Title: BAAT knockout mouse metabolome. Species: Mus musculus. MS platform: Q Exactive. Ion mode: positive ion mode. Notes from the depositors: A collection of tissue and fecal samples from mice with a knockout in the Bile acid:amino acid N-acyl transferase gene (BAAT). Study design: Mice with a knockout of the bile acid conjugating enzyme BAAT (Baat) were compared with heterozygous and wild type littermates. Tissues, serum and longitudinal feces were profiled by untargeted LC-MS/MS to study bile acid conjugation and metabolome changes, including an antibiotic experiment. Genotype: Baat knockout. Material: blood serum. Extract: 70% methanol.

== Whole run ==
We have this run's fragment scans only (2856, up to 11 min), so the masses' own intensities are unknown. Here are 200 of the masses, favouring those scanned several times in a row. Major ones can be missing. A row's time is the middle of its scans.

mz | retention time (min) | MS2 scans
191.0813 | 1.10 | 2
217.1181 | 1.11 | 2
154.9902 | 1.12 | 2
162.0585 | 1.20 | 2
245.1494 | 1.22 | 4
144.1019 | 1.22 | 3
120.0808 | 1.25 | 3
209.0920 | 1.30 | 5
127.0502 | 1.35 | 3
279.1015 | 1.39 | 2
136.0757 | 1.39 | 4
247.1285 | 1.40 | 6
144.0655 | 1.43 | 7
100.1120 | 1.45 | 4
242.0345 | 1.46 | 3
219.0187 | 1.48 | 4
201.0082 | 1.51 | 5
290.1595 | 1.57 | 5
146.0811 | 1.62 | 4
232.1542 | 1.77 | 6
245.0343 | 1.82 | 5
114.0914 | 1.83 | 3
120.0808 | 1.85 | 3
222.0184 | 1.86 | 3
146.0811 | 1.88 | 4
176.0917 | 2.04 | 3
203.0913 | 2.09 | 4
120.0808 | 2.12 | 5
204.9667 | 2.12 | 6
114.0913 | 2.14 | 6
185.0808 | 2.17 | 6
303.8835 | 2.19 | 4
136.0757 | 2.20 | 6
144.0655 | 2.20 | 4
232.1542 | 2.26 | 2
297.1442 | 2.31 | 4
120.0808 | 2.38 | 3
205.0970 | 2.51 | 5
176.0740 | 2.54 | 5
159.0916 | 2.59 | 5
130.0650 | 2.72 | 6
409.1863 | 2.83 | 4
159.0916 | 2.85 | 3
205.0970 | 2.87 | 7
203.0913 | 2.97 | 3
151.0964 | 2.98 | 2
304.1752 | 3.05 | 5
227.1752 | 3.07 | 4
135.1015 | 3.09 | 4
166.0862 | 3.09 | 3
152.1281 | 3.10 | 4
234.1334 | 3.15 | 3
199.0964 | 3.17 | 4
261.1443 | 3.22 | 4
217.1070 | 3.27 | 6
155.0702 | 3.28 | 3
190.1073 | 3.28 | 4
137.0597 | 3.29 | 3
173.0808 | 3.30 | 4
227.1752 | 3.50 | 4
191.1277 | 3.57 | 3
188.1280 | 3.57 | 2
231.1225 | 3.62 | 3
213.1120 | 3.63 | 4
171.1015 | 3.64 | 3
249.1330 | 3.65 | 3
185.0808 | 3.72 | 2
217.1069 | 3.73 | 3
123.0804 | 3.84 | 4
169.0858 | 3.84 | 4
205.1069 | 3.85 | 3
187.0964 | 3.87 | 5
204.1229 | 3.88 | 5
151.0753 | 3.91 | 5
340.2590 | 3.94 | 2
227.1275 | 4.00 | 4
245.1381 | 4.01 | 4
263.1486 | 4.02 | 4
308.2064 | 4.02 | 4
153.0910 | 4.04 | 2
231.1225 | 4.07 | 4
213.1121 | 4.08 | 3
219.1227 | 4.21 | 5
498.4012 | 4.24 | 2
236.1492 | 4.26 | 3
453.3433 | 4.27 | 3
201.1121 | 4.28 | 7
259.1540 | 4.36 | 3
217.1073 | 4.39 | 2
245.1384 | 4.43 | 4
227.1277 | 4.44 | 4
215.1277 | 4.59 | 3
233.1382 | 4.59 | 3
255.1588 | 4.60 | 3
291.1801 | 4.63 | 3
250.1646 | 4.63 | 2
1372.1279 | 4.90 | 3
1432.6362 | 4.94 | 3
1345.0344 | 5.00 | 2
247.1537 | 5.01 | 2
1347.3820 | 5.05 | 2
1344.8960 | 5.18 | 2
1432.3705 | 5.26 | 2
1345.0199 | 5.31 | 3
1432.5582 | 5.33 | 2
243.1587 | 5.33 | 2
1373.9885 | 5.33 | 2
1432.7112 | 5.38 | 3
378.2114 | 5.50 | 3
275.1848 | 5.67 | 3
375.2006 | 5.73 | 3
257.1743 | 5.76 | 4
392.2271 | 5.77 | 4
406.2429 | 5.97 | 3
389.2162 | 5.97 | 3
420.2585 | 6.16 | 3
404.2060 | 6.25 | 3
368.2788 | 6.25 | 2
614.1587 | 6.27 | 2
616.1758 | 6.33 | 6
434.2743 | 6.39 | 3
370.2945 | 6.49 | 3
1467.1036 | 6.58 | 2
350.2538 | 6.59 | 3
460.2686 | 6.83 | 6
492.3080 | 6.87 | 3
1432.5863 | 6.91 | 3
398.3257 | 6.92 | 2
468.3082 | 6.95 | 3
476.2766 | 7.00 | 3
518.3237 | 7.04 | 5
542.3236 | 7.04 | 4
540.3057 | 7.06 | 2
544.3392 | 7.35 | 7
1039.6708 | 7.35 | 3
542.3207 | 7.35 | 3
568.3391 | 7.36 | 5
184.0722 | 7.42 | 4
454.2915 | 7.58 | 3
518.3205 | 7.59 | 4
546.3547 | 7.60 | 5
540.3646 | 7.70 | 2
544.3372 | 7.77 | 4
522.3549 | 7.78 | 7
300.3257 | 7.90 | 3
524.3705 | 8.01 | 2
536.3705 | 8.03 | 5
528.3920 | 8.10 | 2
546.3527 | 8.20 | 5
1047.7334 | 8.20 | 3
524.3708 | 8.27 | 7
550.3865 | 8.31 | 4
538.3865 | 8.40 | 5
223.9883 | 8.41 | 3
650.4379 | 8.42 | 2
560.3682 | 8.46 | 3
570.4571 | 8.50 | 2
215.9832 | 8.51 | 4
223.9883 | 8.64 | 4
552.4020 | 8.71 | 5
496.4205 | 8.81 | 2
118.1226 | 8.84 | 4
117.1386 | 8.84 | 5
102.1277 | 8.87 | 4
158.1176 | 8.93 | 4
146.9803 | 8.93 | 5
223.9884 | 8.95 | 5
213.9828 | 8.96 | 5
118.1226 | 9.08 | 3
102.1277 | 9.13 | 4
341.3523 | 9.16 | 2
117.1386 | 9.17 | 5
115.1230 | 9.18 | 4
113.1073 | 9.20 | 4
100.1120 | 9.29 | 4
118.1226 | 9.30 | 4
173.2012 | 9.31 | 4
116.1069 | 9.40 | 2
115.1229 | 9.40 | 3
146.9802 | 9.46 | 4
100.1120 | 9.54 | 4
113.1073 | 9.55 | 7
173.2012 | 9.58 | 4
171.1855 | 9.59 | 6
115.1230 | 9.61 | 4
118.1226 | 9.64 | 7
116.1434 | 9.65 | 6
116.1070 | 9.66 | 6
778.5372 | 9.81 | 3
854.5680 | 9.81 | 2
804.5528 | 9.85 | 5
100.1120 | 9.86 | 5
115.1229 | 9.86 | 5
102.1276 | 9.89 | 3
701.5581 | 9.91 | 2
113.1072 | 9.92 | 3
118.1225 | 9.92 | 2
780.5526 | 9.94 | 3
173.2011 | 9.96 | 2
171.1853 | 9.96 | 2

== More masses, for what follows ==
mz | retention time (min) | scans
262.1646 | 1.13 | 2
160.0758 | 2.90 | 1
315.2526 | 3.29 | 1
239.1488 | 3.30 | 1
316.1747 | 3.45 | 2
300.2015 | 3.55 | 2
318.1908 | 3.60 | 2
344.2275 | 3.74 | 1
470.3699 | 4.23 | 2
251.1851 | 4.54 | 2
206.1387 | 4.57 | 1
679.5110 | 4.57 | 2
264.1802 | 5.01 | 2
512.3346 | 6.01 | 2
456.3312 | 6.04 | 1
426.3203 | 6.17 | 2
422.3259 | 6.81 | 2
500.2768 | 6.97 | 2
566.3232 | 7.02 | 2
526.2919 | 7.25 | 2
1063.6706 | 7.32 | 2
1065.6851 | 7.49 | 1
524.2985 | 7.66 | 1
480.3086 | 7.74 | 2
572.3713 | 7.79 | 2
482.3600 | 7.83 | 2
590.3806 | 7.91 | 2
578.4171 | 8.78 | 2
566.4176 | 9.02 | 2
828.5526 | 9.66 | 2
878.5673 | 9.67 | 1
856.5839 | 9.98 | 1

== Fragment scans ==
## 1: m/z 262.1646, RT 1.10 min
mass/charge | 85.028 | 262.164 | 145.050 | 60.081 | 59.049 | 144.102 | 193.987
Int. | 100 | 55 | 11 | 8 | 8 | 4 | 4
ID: [M+H]+ of CAR 5:0;O, C12H23NO5 (rule-based lipid annotation). Only the carbons, unsaturation and extra oxygens of the chain are known.
Peaks: m/z 59.049 C3H7O+; m/z 60.081 C3H10N+; m/z 85.028 C4H5O2+ (C8H19NO3 lost); m/z 145.050 C6H9O4+ (C6H15NO lost); m/z 262.164 C12H24NO5+ (precursor)

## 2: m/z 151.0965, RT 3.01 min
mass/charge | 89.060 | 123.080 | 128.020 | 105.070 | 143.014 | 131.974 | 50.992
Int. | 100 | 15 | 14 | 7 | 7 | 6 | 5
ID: Likely Triethylene glycol, OCCOCCOCCO (C6H14O4, [M+H]+). (p = 0.79). Likely class: Organooxygen compounds.
Peaks: m/z 89.060 C4H9O2+ (C2H6O2 lost)
Ranked candidates for C6H14O4 [M+H]+: Triethylene glycol, OCCOCCOCCO: 0.79; something else: 0.21

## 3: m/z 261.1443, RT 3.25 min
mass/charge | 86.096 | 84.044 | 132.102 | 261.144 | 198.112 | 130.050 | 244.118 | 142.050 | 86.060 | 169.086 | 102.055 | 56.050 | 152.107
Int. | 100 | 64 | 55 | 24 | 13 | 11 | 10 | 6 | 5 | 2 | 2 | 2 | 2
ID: Neutral formula C11H20N2O5 ([M+H]+); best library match gamma-Glutamylleucine, SMILES CC(C)CC(NC(=O)CCC(N)C(=O)O)C(=O)O. Isomers are not excluded. Class: Organic acids and derivatives > Carboxylic acids and derivatives.
Peaks: m/z 56.050 C3H6N+; m/z 84.044 C4H6NO+ (C7H15NO4 lost); m/z 86.060 C4H8NO+ (C7H13NO4 lost); m/z 86.096 C5H12N+ (C6H9NO5 lost); m/z 102.055 C4H8NO2+ (C7H13NO3 lost); m/z 130.050 C5H8NO3+ (C6H13NO2 lost); m/z 132.102 C6H14NO2+ (C5H7NO3 lost); m/z 142.050 C6H8NO3+ (C5H13NO2 lost); m/z 152.107 C9H14NO+ (C2H7NO4 lost); m/z 169.086 C9H13O3+ (C2H8N2O2 lost); m/z 198.112 C10H16NO3+ (CH5NO2 lost); m/z 244.118 C11H18NO5+ (NH3 lost); m/z 261.144 C11H21N2O5+ (precursor)

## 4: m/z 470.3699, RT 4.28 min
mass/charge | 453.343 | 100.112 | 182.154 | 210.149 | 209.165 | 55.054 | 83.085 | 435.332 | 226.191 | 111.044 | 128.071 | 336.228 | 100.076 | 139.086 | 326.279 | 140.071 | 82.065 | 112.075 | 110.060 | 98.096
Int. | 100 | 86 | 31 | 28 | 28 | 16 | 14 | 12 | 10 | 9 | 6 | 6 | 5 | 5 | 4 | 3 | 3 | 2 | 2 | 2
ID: [M+NH4]+ of C24H44N4O4; best candidate, uncertain: O=C1CCCCC(=O)NCCCCCCNC(=O)CCCCC(=O)NCCCCCCN1. (p = 0.65).
Peaks: m/z 55.054 C4H7+; m/z 83.085 C6H11+; m/z 100.076 C5H10NO+; m/z 100.112 C6H14N+; m/z 111.044 C6H7O2+; m/z 128.071 C6H10NO2+; m/z 139.086 C7H11N2O+; m/z 182.154 C11H20NO+; m/z 209.165 C12H21N2O+; m/z 210.149 C12H20NO2+; m/z 226.191 C12H24N3O+; m/z 326.279 C18H36N3O2+ (C6H12N2O2 lost); m/z 435.332 C24H43N4O3+ (H2O + NH3 lost); m/z 453.343 C24H45N4O4+ (NH3 lost)
Ranked candidates for C24H44N4O4 [M+NH4]+: O=C1CCCCC(=O)NCCCCCCNC(=O)CCCCC(=O)NCCCCCCN1: 0.65; something else: 0.35

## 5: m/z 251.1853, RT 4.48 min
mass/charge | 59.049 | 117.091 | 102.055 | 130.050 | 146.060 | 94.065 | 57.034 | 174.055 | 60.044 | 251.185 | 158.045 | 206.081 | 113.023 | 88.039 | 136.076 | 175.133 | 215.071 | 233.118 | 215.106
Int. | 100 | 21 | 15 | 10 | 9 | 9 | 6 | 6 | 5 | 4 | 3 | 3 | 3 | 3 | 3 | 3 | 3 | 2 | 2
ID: [M+H]+ of C12H26O5; best candidate, uncertain: Tetrapropylene glycol, CC(O)COC(C)COC(C)COC(C)CO. (p = 0.68). Likely class: Organooxygen compounds.
Peaks: m/z 57.034 C3H5O+; m/z 59.049 C3H7O+ (C9H20O4 lost); m/z 117.091 C6H13O2+ (C6H14O3 lost); m/z 251.185 C12H27O5+ (precursor)
Ranked candidates for C12H26O5 [M+H]+: Tetrapropylene glycol, CC(O)COC(C)COC(C)COC(C)CO: 0.68; CC(O)COC(C)COCC(C)OCC(C)O: 0.06; something else: 0.26

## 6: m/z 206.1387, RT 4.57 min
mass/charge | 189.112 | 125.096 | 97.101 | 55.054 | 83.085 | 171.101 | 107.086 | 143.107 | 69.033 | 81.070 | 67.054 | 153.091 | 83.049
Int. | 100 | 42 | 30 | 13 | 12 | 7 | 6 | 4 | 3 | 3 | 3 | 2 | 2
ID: Likely Azelaic acid, O=C(O)CCCCCCCC(=O)O (C9H16O4, [M+NH4]+). (p = 0.88).
Peaks: m/z 55.054 C4H7+ (C5H13NO4 lost); m/z 83.085 C6H11+ (C3H9NO4 lost); m/z 97.101 C7H13+ (C2H7NO4 lost); m/z 107.086 C8H11+; m/z 125.096 C8H13O+; m/z 143.107 C8H15O2+ (CH5NO2 lost); m/z 171.101 C9H15O3+ (H2O + NH3 lost); m/z 189.112 C9H17O4+ (NH3 lost)
Ranked candidates for C9H16O4 [M+NH4]+: Azelaic acid, O=C(O)CCCCCCCC(=O)O: 0.88; something else: 0.12

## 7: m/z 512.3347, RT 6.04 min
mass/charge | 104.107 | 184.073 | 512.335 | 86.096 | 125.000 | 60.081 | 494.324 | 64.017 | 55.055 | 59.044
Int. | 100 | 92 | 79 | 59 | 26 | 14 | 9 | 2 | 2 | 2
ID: A weak lead: LPC 16:0;O, C24H50NO8P, [M+H]+. (p = 0.99).
Peaks: m/z 60.081 C3H10N+; m/z 86.096 C5H12N+; m/z 104.107 C5H14NO+; m/z 125.000 C2H6O4P+; m/z 184.073 C5H15NO4P+; m/z 494.324 C24H49NO7P+ (H2O lost); m/z 512.335 C24H51NO8P+ (precursor)

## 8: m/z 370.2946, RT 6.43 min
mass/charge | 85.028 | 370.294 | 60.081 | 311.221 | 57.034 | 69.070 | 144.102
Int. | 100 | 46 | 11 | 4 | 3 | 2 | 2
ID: Lipid: CAR 14:1 (C21H39NO4, [M+H]+). The chain is known only by its carbons and double bonds.
Peaks: m/z 60.081 C3H10N+; m/z 85.028 C4H5O2+; m/z 370.294 C21H40NO4+ (precursor)

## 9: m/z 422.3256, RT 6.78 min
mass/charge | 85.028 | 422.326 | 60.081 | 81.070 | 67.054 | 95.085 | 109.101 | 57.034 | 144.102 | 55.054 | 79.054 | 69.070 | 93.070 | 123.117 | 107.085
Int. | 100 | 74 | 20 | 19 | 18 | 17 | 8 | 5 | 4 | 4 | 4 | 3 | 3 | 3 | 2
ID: [M+H]+ of CAR 18:3, C25H43NO4 (rule-based lipid annotation). The chain is known only by its carbons and double bonds.
Peaks: m/z 57.034 C3H5O+; m/z 60.081 C3H10N+; m/z 67.054 C5H7+; m/z 81.070 C6H9+; m/z 85.028 C4H5O2+; m/z 95.085 C7H11+; m/z 109.101 C8H13+; m/z 144.102 C7H14NO2+; m/z 422.326 C25H44NO4+ (precursor)

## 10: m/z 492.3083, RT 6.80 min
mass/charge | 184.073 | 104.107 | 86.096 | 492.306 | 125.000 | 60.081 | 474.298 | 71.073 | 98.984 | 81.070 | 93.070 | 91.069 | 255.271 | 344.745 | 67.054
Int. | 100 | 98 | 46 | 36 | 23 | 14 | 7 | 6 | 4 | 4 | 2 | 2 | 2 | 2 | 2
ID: Lipid: LPC 16:2 (C24H46NO7P, [M+H]+).
Peaks: m/z 60.081 C3H10N+; m/z 86.096 C5H12N+; m/z 98.984 H4O4P+; m/z 104.107 C5H14NO+; m/z 125.000 C2H6O4P+; m/z 184.073 C5H15NO4P+; m/z 474.298 C24H45NO6P+ (H2O lost); m/z 492.306 C24H47NO7P+ (precursor)

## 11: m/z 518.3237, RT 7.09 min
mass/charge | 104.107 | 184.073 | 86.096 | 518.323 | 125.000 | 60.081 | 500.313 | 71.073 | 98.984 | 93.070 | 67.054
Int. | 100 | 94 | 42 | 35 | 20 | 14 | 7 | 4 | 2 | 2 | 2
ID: LPC 18:3, C26H48NO7P, [M+H]+; lysophosphatidylcholine by its class-specific fragments.
Peaks: m/z 60.081 C3H10N+; m/z 86.096 C5H12N+; m/z 104.107 C5H14NO+; m/z 125.000 C2H6O4P+; m/z 184.073 C5H15NO4P+; m/z 500.313 C26H47NO6P+ (H2O lost); m/z 518.323 C26H49NO7P+ (precursor)

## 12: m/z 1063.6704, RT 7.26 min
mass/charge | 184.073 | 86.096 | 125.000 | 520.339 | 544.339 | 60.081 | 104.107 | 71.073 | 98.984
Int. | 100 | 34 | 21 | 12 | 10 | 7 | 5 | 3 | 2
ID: A weak lead: LPC 19:3, C27H50NO7P, [2M+H]+. Another ion of the same compound would help confirm this. (p = 0.59).
Peaks: m/z 60.081 C3H10N+; m/z 86.096 C5H12N+; m/z 104.107 C5H14NO+; m/z 125.000 C2H6O4P+; m/z 184.073 C5H15NO4P+

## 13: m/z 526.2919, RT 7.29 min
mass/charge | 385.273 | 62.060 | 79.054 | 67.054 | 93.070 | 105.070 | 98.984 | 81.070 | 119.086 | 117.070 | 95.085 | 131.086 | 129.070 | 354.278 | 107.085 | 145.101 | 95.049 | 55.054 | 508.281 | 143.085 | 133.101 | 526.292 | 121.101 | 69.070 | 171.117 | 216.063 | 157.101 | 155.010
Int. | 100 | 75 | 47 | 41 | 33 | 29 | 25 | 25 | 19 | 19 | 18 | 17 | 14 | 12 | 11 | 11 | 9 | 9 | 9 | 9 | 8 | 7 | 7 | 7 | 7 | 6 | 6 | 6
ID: LPE 22:6, C27H44NO7P, [M+H]+; lysophosphatidylethanolamine by its class-specific fragments. Double-bond position and branching are not determined.
Peaks: m/z 55.054 C4H7+; m/z 62.060 C2H8NO+; m/z 67.054 C5H7+; m/z 69.070 C5H9+; m/z 79.054 C6H7+; m/z 81.070 C6H9+; m/z 93.070 C7H9+; m/z 95.049 C6H7O+; m/z 95.085 C7H11+; m/z 98.984 H4O4P+; m/z 105.070 C8H9+; m/z 107.085 C8H11+; m/z 117.070 C9H9+; m/z 119.086 C9H11+; m/z 121.101 C9H13+; m/z 129.070 C10H9+; m/z 131.086 C10H11+; m/z 133.101 C10H13+; m/z 143.085 C11H11+; m/z 145.101 C11H13+; m/z 155.010 C3H8O5P+; m/z 157.101 C12H13+; m/z 171.117 C13H15+; m/z 216.063 C5H15NO6P+; m/z 354.278 C24H36NO+ (C3H9O6P lost); m/z 385.273 C25H37O3+ (C2H8NO4P lost); m/z 508.281 C27H43NO6P+ (H2O lost); m/z 526.292 C27H45NO7P+ (precursor)

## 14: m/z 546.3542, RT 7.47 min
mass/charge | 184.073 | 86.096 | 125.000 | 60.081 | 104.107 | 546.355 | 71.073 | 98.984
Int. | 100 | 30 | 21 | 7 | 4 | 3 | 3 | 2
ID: lysophosphatidylcholine; LPC 20:3; C28H52NO7P; [M+H]+.
Peaks: m/z 60.081 C3H10N+; m/z 86.096 C5H12N+; m/z 125.000 C2H6O4P+; m/z 184.073 C5H15NO4P+; m/z 546.355 C28H53NO7P+ (precursor)

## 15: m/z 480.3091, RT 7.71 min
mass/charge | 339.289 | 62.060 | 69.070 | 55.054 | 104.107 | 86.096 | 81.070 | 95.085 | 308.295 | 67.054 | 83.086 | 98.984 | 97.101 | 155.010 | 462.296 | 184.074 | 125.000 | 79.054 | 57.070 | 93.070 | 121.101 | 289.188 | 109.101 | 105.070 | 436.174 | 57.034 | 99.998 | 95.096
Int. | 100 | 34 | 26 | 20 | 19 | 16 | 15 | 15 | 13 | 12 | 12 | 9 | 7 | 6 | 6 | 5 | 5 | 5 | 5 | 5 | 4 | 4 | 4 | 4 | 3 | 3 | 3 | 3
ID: lysophosphatidylethanolamine; LPE 18:1; C23H46NO7P; [M+H]+.
Peaks: m/z 55.054 C4H7+; m/z 57.070 C4H9+; m/z 62.060 C2H8NO+; m/z 67.054 C5H7+; m/z 69.070 C5H9+; m/z 79.054 C6H7+; m/z 81.070 C6H9+; m/z 83.086 C6H11+; m/z 93.070 C7H9+; m/z 95.085 C7H11+; m/z 97.101 C7H13+; m/z 98.984 H4O4P+; m/z 155.010 C3H8O5P+; m/z 308.295 C20H38NO+ (C3H9O6P lost); m/z 339.289 C21H39O3+ (C2H8NO4P lost)

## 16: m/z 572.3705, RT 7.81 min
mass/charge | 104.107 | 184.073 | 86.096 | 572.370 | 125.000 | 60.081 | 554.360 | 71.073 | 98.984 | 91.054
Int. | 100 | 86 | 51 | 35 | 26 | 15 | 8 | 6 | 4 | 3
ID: Fragments are those of a lysophosphatidylcholine. Mass fits LPC 22:4, C30H54NO7P, as [M+H]+.
Peaks: m/z 60.081 C3H10N+; m/z 86.096 C5H12N+; m/z 104.107 C5H14NO+; m/z 125.000 C2H6O4P+; m/z 184.073 C5H15NO4P+; m/z 554.360 C30H53NO6P+ (H2O lost); m/z 572.370 C30H55NO7P+ (precursor)

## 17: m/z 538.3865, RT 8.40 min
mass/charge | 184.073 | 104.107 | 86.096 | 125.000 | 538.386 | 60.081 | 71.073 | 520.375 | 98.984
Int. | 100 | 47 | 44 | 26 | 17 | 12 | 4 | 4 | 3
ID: lysophosphatidylcholine; LPC 19:0; C27H56NO7P; [M+H]+. The spectrum gives chain length, not branching or attachment site.
Peaks: m/z 60.081 C3H10N+; m/z 86.096 C5H12N+; m/z 104.107 C5H14NO+; m/z 125.000 C2H6O4P+; m/z 184.073 C5H15NO4P+; m/z 538.386 C27H57NO7P+ (precursor)

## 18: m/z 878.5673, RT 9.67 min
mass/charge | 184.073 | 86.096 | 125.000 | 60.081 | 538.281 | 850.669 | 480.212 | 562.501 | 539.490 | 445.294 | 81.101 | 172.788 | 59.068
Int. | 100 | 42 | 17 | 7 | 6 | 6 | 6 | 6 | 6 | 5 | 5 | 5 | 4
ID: PC 44:12, C52H80NO8P, [M+H]+; phosphatidylcholine by its class-specific fragments. Sum composition; the individual chains are not resolved.
Peaks: m/z 60.081 C3H10N+; m/z 86.096 C5H12N+; m/z 125.000 C2H6O4P+; m/z 184.073 C5H15NO4P+; m/z 445.294 C27H41O5+; m/z 480.212 C24H35NO7P+

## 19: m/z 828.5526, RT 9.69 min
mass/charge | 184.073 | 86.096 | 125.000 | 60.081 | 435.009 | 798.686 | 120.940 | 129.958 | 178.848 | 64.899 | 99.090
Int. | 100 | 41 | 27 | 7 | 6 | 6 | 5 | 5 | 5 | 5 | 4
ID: PC 40:9, C48H78NO8P, [M+H]+; phosphatidylcholine by its class-specific fragments.
Peaks: m/z 60.081 C3H10N+; m/z 86.096 C5H12N+; m/z 125.000 C2H6O4P+; m/z 184.073 C5H15NO4P+

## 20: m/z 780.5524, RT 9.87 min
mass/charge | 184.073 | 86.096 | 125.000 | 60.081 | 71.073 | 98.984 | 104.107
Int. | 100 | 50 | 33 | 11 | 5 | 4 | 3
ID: phosphatidylcholine; PC 36:5; C44H78NO8P; [M+H]+.
Peaks: m/z 60.081 C3H10N+; m/z 86.096 C5H12N+; m/z 98.984 H4O4P+; m/z 125.000 C2H6O4P+; m/z 184.073 C5H15NO4P+

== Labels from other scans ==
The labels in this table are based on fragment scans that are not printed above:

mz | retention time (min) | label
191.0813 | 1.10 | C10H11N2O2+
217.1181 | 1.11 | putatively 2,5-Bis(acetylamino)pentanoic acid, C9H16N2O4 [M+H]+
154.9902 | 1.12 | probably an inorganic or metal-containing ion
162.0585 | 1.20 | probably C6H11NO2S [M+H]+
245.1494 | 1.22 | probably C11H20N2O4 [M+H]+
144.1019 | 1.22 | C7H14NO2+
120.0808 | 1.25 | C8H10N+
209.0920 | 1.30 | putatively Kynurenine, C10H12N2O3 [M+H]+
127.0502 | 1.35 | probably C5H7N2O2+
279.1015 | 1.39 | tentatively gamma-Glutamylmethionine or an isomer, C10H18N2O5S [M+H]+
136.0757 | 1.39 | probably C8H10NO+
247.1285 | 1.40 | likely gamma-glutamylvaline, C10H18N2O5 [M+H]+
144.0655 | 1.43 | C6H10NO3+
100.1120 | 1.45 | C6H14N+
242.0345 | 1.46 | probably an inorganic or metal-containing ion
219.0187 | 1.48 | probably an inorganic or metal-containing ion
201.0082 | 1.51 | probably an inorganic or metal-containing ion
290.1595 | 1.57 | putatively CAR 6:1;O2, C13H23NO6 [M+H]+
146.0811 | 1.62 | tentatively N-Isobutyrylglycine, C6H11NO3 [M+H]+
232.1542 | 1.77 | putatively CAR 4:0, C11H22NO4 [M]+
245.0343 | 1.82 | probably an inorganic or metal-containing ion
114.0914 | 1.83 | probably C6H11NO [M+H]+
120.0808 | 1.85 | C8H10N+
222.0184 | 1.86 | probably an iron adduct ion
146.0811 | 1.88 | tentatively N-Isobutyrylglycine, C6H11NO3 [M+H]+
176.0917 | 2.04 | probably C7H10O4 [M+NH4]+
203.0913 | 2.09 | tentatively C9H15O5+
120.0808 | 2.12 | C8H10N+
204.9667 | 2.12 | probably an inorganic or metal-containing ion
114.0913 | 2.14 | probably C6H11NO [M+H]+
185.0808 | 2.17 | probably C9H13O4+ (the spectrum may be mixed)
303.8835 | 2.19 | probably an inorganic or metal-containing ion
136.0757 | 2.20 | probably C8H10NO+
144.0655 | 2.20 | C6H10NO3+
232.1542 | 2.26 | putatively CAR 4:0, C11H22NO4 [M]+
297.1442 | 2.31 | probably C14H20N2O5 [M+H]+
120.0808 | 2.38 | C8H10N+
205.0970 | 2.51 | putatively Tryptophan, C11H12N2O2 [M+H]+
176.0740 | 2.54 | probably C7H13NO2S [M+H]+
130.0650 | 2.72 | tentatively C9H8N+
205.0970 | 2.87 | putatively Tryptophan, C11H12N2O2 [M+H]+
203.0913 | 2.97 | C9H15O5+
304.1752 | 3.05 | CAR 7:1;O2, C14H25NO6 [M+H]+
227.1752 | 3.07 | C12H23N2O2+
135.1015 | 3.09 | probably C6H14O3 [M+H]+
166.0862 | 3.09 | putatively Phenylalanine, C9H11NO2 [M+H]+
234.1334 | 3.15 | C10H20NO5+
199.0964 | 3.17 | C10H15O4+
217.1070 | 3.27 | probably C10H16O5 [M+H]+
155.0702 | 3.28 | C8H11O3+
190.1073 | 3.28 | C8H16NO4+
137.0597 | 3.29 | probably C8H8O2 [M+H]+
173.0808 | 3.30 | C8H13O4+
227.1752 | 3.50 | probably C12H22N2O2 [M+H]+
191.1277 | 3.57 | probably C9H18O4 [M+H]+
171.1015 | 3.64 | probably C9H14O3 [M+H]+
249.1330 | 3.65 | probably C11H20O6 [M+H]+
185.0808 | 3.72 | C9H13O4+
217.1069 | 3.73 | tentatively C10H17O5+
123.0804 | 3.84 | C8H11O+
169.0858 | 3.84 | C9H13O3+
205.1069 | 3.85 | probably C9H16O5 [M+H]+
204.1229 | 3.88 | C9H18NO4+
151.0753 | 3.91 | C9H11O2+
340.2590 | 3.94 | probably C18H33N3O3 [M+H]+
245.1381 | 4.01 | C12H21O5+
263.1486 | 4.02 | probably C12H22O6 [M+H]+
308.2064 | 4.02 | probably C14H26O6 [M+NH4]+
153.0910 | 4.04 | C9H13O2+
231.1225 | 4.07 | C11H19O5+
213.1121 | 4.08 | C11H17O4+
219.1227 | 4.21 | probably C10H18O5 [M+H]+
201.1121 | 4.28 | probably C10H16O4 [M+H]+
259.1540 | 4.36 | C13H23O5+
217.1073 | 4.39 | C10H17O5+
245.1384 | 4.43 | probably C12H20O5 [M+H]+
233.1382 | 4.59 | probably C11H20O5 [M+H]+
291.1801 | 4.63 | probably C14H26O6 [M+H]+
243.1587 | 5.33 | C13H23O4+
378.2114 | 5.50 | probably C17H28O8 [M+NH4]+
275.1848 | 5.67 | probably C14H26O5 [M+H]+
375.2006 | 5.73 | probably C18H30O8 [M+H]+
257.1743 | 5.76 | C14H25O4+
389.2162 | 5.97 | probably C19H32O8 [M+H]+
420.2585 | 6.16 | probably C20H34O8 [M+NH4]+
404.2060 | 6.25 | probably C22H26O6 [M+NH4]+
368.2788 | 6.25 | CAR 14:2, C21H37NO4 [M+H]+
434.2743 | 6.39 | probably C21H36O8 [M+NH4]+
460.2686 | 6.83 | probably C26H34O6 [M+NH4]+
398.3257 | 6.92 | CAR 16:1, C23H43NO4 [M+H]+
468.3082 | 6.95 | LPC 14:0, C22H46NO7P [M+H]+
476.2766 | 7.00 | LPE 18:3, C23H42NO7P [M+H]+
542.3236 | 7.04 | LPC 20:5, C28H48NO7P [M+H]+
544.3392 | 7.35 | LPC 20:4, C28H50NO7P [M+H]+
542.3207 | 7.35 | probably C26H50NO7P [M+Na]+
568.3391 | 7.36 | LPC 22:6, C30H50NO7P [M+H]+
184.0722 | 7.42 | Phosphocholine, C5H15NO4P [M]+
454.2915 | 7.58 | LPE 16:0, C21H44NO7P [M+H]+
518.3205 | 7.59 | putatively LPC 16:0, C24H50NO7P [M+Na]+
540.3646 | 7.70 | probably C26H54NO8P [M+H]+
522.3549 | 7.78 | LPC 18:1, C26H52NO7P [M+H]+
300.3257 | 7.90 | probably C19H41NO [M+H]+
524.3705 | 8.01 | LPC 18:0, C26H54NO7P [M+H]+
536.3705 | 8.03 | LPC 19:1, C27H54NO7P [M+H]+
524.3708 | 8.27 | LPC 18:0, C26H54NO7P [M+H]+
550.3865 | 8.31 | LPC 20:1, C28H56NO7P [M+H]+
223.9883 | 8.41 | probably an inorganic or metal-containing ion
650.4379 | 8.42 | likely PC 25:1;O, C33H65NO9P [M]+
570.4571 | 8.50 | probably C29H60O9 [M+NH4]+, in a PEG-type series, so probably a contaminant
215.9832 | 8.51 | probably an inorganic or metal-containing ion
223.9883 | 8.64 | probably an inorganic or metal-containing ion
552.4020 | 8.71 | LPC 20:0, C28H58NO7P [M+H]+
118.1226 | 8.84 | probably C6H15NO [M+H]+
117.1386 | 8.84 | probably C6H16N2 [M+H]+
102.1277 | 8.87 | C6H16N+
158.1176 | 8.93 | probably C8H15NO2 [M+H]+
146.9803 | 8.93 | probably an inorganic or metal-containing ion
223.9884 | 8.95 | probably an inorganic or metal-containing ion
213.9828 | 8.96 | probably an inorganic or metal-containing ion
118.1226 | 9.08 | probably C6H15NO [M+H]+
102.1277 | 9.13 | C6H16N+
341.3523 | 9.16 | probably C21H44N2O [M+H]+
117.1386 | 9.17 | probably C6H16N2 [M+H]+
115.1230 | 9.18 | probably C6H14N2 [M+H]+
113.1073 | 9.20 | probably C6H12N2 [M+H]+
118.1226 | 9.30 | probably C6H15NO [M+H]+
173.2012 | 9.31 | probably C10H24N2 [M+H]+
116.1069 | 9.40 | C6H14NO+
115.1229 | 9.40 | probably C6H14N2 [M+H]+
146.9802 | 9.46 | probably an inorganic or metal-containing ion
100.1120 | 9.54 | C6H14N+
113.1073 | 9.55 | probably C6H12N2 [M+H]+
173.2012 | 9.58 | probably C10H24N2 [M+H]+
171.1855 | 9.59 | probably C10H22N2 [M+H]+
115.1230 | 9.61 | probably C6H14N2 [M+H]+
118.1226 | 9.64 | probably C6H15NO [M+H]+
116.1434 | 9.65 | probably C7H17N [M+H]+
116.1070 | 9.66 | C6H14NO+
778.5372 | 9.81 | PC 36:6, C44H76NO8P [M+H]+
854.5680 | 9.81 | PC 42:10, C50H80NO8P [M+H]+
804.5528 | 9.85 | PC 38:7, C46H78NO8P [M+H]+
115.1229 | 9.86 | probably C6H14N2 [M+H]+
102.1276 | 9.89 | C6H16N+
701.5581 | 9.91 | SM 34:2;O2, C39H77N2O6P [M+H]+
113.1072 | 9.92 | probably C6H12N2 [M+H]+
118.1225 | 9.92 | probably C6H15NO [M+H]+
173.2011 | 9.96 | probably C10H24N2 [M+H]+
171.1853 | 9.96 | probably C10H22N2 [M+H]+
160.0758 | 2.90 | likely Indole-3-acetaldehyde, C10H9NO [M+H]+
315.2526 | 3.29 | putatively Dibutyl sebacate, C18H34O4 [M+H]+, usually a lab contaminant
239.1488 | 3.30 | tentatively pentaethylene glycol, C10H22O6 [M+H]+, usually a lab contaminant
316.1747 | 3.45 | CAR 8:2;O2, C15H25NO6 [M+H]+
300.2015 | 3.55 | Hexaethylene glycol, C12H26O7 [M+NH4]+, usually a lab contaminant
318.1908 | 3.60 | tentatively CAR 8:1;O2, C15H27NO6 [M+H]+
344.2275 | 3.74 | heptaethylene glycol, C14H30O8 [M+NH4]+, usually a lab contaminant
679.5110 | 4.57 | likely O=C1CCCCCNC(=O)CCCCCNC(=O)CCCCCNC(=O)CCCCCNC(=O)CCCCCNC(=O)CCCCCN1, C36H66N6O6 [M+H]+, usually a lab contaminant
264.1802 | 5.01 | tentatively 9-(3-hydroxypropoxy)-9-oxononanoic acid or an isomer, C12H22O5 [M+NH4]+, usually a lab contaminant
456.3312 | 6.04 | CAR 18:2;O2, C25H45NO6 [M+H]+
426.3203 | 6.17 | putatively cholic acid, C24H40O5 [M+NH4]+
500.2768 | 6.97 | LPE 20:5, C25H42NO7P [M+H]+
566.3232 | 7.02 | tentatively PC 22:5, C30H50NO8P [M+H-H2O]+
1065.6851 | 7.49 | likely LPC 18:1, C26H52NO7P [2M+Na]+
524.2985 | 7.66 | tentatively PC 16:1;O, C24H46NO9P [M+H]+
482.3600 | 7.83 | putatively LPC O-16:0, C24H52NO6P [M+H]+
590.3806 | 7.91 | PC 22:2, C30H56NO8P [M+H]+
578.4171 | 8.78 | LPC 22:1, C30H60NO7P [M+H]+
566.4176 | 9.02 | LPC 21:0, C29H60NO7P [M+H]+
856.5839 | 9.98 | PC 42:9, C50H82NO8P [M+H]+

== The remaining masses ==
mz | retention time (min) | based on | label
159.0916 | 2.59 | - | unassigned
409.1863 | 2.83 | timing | probably [2M+H]+ of the molecule that gives 205.0970 (putatively Tryptophan)
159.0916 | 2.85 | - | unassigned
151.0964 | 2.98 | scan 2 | likely Triethylene glycol, C6H14O4 [M+H]+, usually a lab contaminant
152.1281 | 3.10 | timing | probably [M+NH4]+ of the molecule that gives 135.1015 (C6H14O3)
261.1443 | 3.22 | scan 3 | putatively gamma-Glutamylleucine or an isomer, C11H20N2O5 [M+H]+
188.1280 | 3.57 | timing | probably [M+NH4]+ of the molecule that gives 171.1015 (C9H14O3)
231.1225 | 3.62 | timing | probably [M+H-H2O]+ of the molecule that gives 249.1330 (C11H20O6)
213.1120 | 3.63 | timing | probably [M+H-2H2O]+ of the molecule that gives 249.1330 (C11H20O6)
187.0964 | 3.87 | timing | probably [M+H-H2O]+ of the molecule that gives 205.1069 (C9H16O5)
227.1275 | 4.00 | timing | probably [M+H-2H2O]+ of the molecule that gives 263.1486 (C12H22O6)
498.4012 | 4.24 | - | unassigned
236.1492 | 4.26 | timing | probably [M+NH4]+ of the molecule that gives 219.1227 (C10H18O5)
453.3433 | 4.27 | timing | probably [M+H]+ of the molecule that gives 470.3699 (tentatively O=C1CCCCC(=O)NCCCCCCNC(=O)CCCCC(=O)NCCCCCCN1), usually a lab contaminant
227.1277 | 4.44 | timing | probably [M+H-H2O]+ of the molecule that gives 245.1384 (C12H20O5)
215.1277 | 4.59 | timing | probably [M+H-H2O]+ of the molecule that gives 233.1382 (C11H20O5)
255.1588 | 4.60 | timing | probably [M+H-2H2O]+ of the molecule that gives 291.1801 (C14H26O6)
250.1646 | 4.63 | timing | probably [M+NH4]+ of the molecule that gives 233.1382 (C11H20O5)
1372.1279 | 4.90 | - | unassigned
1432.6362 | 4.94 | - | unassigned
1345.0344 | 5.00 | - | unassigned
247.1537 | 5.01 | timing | probably [M+H]+ of the molecule that gives 264.1802 (tentatively 9-(3-hydroxypropoxy)-9-oxononanoic acid or an isomer), usually a lab contaminant
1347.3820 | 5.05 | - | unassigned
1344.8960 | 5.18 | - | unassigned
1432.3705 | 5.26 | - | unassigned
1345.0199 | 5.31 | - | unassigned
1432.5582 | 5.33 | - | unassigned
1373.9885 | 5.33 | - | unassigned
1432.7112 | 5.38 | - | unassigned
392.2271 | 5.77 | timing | probably [M+NH4]+ of the molecule that gives 375.2006 (C18H30O8)
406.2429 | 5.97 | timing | probably [M+NH4]+ of the molecule that gives 389.2162 (C19H32O8)
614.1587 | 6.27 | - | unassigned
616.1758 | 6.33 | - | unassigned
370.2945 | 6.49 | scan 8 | CAR 14:1, C21H39NO4 [M+H]+
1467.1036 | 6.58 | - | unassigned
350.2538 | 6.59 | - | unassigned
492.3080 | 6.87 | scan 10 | LPC 16:2, C24H46NO7P [M+H]+
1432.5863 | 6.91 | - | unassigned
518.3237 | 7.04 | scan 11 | LPC 18:3, C26H48NO7P [M+H]+
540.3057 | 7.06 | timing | probably [M+Na]+ of the molecule that gives 518.3237 (LPC 18:3)
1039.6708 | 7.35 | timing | probably [2M+H]+ of the molecule that gives 542.3207 (C26H50NO7P)
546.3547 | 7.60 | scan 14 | LPC 20:3, C28H52NO7P [M+H]+
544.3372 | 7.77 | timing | probably [M+Na]+ of the molecule that gives 522.3549 (LPC 18:1)
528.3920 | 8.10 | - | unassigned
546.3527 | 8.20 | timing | probably [M+Na]+ of the molecule that gives 524.3708 (LPC 18:0)
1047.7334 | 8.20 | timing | probably [2M+H]+ of the molecule that gives 524.3708 (LPC 18:0)
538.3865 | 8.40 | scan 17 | LPC 19:0, C27H56NO7P [M+H]+
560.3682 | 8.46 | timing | probably [M+Na]+ of the molecule that gives 538.3865 (LPC 19:0)
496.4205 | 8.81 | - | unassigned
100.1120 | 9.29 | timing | probably [M+H-H2O]+ of the molecule that gives 118.1226 (C6H15NO)
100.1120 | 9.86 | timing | probably [M+H-H2O]+ of the molecule that gives 118.1225 (C6H15NO)
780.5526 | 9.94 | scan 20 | PC 36:5, C44H78NO8P [M+H]+
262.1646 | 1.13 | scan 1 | CAR 5:0;O, C12H23NO5 [M+H]+
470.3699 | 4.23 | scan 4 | tentatively O=C1CCCCC(=O)NCCCCCCNC(=O)CCCCC(=O)NCCCCCCN1, C24H44N4O4 [M+NH4]+, usually a lab contaminant
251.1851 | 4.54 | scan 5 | tentatively Tetrapropylene glycol, C12H26O5 [M+H]+, usually a lab contaminant
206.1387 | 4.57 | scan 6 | likely Azelaic acid, C9H16O4 [M+NH4]+
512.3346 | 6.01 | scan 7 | tentatively LPC 16:0;O, C24H50NO8P [M+H]+
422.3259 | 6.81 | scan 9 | CAR 18:3, C25H43NO4 [M+H]+
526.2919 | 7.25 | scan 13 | LPE 22:6, C27H44NO7P [M+H]+
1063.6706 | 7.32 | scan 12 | tentatively LPC 19:3, C27H50NO7P [2M+H]+
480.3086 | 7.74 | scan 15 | LPE 18:1, C23H46NO7P [M+H]+
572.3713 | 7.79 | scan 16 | LPC 22:4, C30H54NO7P [M+H]+
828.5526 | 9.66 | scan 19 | PC 40:9, C48H78NO8P [M+H]+
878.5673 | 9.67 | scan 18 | PC 44:12, C52H80NO8P [M+H]+

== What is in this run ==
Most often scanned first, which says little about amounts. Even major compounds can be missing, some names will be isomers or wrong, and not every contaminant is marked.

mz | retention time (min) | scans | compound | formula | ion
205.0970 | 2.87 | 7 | putatively Tryptophan | C11H12N2O2 | [M+H]+
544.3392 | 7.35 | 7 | LPC 20:4 | C28H50NO7P | [M+H]+
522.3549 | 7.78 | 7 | LPC 18:1 | C26H52NO7P | [M+H]+
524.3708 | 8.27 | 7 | LPC 18:0 | C26H54NO7P | [M+H]+
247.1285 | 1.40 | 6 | likely gamma-glutamylvaline | C10H18N2O5 | [M+H]+
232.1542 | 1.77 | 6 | putatively CAR 4:0 | C11H22NO4 | [M]+
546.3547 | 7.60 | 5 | LPC 20:3 | C28H52NO7P | [M+H]+
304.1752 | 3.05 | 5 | CAR 7:1;O2 | C14H25NO6 | [M+H]+
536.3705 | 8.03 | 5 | LPC 19:1 | C27H54NO7P | [M+H]+
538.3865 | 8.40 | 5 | LPC 19:0 | C27H56NO7P | [M+H]+
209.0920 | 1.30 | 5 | putatively Kynurenine | C10H12N2O3 | [M+H]+
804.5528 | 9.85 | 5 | PC 38:7 | C46H78NO8P | [M+H]+
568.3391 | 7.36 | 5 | LPC 22:6 | C30H50NO7P | [M+H]+
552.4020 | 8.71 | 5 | LPC 20:0 | C28H58NO7P | [M+H]+
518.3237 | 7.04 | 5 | LPC 18:3 | C26H48NO7P | [M+H]+
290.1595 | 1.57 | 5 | putatively CAR 6:1;O2 | C13H23NO6 | [M+H]+
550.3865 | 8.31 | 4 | LPC 20:1 | C28H56NO7P | [M+H]+
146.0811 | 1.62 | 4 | tentatively N-Isobutyrylglycine | C6H11NO3 | [M+H]+
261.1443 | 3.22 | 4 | putatively gamma-Glutamylleucine or an isomer | C11H20N2O5 | [M+H]+
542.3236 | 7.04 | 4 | LPC 20:5 | C28H48NO7P | [M+H]+
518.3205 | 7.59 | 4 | putatively LPC 16:0 | C24H50NO7P | [M+Na]+
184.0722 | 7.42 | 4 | Phosphocholine | C5H15NO4P | [M]+
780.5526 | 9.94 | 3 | PC 36:5 | C44H78NO8P | [M+H]+
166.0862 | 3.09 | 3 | putatively Phenylalanine | C9H11NO2 | [M+H]+
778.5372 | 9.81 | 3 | PC 36:6 | C44H76NO8P | [M+H]+
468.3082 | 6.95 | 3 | LPC 14:0 | C22H46NO7P | [M+H]+
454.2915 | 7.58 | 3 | LPE 16:0 | C21H44NO7P | [M+H]+
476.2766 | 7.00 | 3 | LPE 18:3 | C23H42NO7P | [M+H]+
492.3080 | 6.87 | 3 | LPC 16:2 | C24H46NO7P | [M+H]+
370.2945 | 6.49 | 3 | CAR 14:1 | C21H39NO4 | [M+H]+
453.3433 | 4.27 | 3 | tentatively O=C1CCCCC(=O)NCCCCCCNC(=O)CCCCC(=O)NCCCCCCN1, usually a lab contaminant | C24H44N4O4 | probably [M+H]+
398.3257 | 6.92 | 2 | CAR 16:1 | C23H43NO4 | [M+H]+
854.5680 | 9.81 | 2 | PC 42:10 | C50H80NO8P | [M+H]+
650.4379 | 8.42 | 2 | likely PC 25:1;O | C33H65NO9P | [M]+
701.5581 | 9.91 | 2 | SM 34:2;O2 | C39H77N2O6P | [M+H]+
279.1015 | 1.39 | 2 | tentatively gamma-Glutamylmethionine or an isomer | C10H18N2O5S | [M+H]+
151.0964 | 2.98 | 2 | likely Triethylene glycol, usually a lab contaminant | C6H14O4 | [M+H]+
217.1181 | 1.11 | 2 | putatively 2,5-Bis(acetylamino)pentanoic acid | C9H16N2O4 | [M+H]+
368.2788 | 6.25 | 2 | CAR 14:2 | C21H37NO4 | [M+H]+
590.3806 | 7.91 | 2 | PC 22:2 | C30H56NO8P | [M+H]+
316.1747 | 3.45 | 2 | CAR 8:2;O2 | C15H25NO6 | [M+H]+
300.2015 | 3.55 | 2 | Hexaethylene glycol, usually a lab contaminant | C12H26O7 | [M+NH4]+
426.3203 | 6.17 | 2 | putatively cholic acid | C24H40O5 | [M+NH4]+
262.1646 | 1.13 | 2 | CAR 5:0;O | C12H23NO5 | [M+H]+
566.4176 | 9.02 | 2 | LPC 21:0 | C29H60NO7P | [M+H]+
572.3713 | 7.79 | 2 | LPC 22:4 | C30H54NO7P | [M+H]+
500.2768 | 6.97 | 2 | LPE 20:5 | C25H42NO7P | [M+H]+
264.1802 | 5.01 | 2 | tentatively 9-(3-hydroxypropoxy)-9-oxononanoic acid or an isomer, usually a lab contaminant | C12H22O5 | [M+NH4]+
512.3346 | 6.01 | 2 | tentatively LPC 16:0;O | C24H50NO8P | [M+H]+
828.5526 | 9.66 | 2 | PC 40:9 | C48H78NO8P | [M+H]+
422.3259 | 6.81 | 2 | CAR 18:3 | C25H43NO4 | [M+H]+
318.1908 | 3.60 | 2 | tentatively CAR 8:1;O2 | C15H27NO6 | [M+H]+
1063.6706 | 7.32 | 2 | tentatively LPC 19:3 | C27H50NO7P | [2M+H]+
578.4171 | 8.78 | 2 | LPC 22:1 | C30H60NO7P | [M+H]+
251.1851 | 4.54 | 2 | tentatively Tetrapropylene glycol, usually a lab contaminant | C12H26O5 | [M+H]+
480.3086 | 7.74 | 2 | LPE 18:1 | C23H46NO7P | [M+H]+
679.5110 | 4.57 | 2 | likely O=C1CCCCCNC(=O)CCCCCNC(=O)CCCCCNC(=O)CCCCCNC(=O)CCCCCNC(=O)CCCCCN1, usually a lab contaminant | C36H66N6O6 | [M+H]+
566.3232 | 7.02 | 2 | tentatively PC 22:5 | C30H50NO8P | [M+H-H2O]+
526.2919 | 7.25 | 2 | LPE 22:6 | C27H44NO7P | [M+H]+
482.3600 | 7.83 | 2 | putatively LPC O-16:0 | C24H52NO6P | [M+H]+
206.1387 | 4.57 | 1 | likely Azelaic acid | C9H16O4 | [M+NH4]+
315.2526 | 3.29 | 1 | putatively Dibutyl sebacate, usually a lab contaminant | C18H34O4 | [M+H]+
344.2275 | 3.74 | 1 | heptaethylene glycol, usually a lab contaminant | C14H30O8 | [M+NH4]+
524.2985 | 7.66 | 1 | tentatively PC 16:1;O | C24H46NO9P | [M+H]+
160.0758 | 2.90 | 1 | likely Indole-3-acetaldehyde | C10H9NO | [M+H]+
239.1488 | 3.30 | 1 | tentatively pentaethylene glycol, usually a lab contaminant | C10H22O6 | [M+H]+
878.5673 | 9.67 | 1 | PC 44:12 | C52H80NO8P | [M+H]+
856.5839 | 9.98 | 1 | PC 42:9 | C50H82NO8P | [M+H]+
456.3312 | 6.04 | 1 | CAR 18:2;O2 | C25H45NO6 | [M+H]+
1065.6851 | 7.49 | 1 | likely LPC 18:1 | C26H52NO7P | [2M+Na]+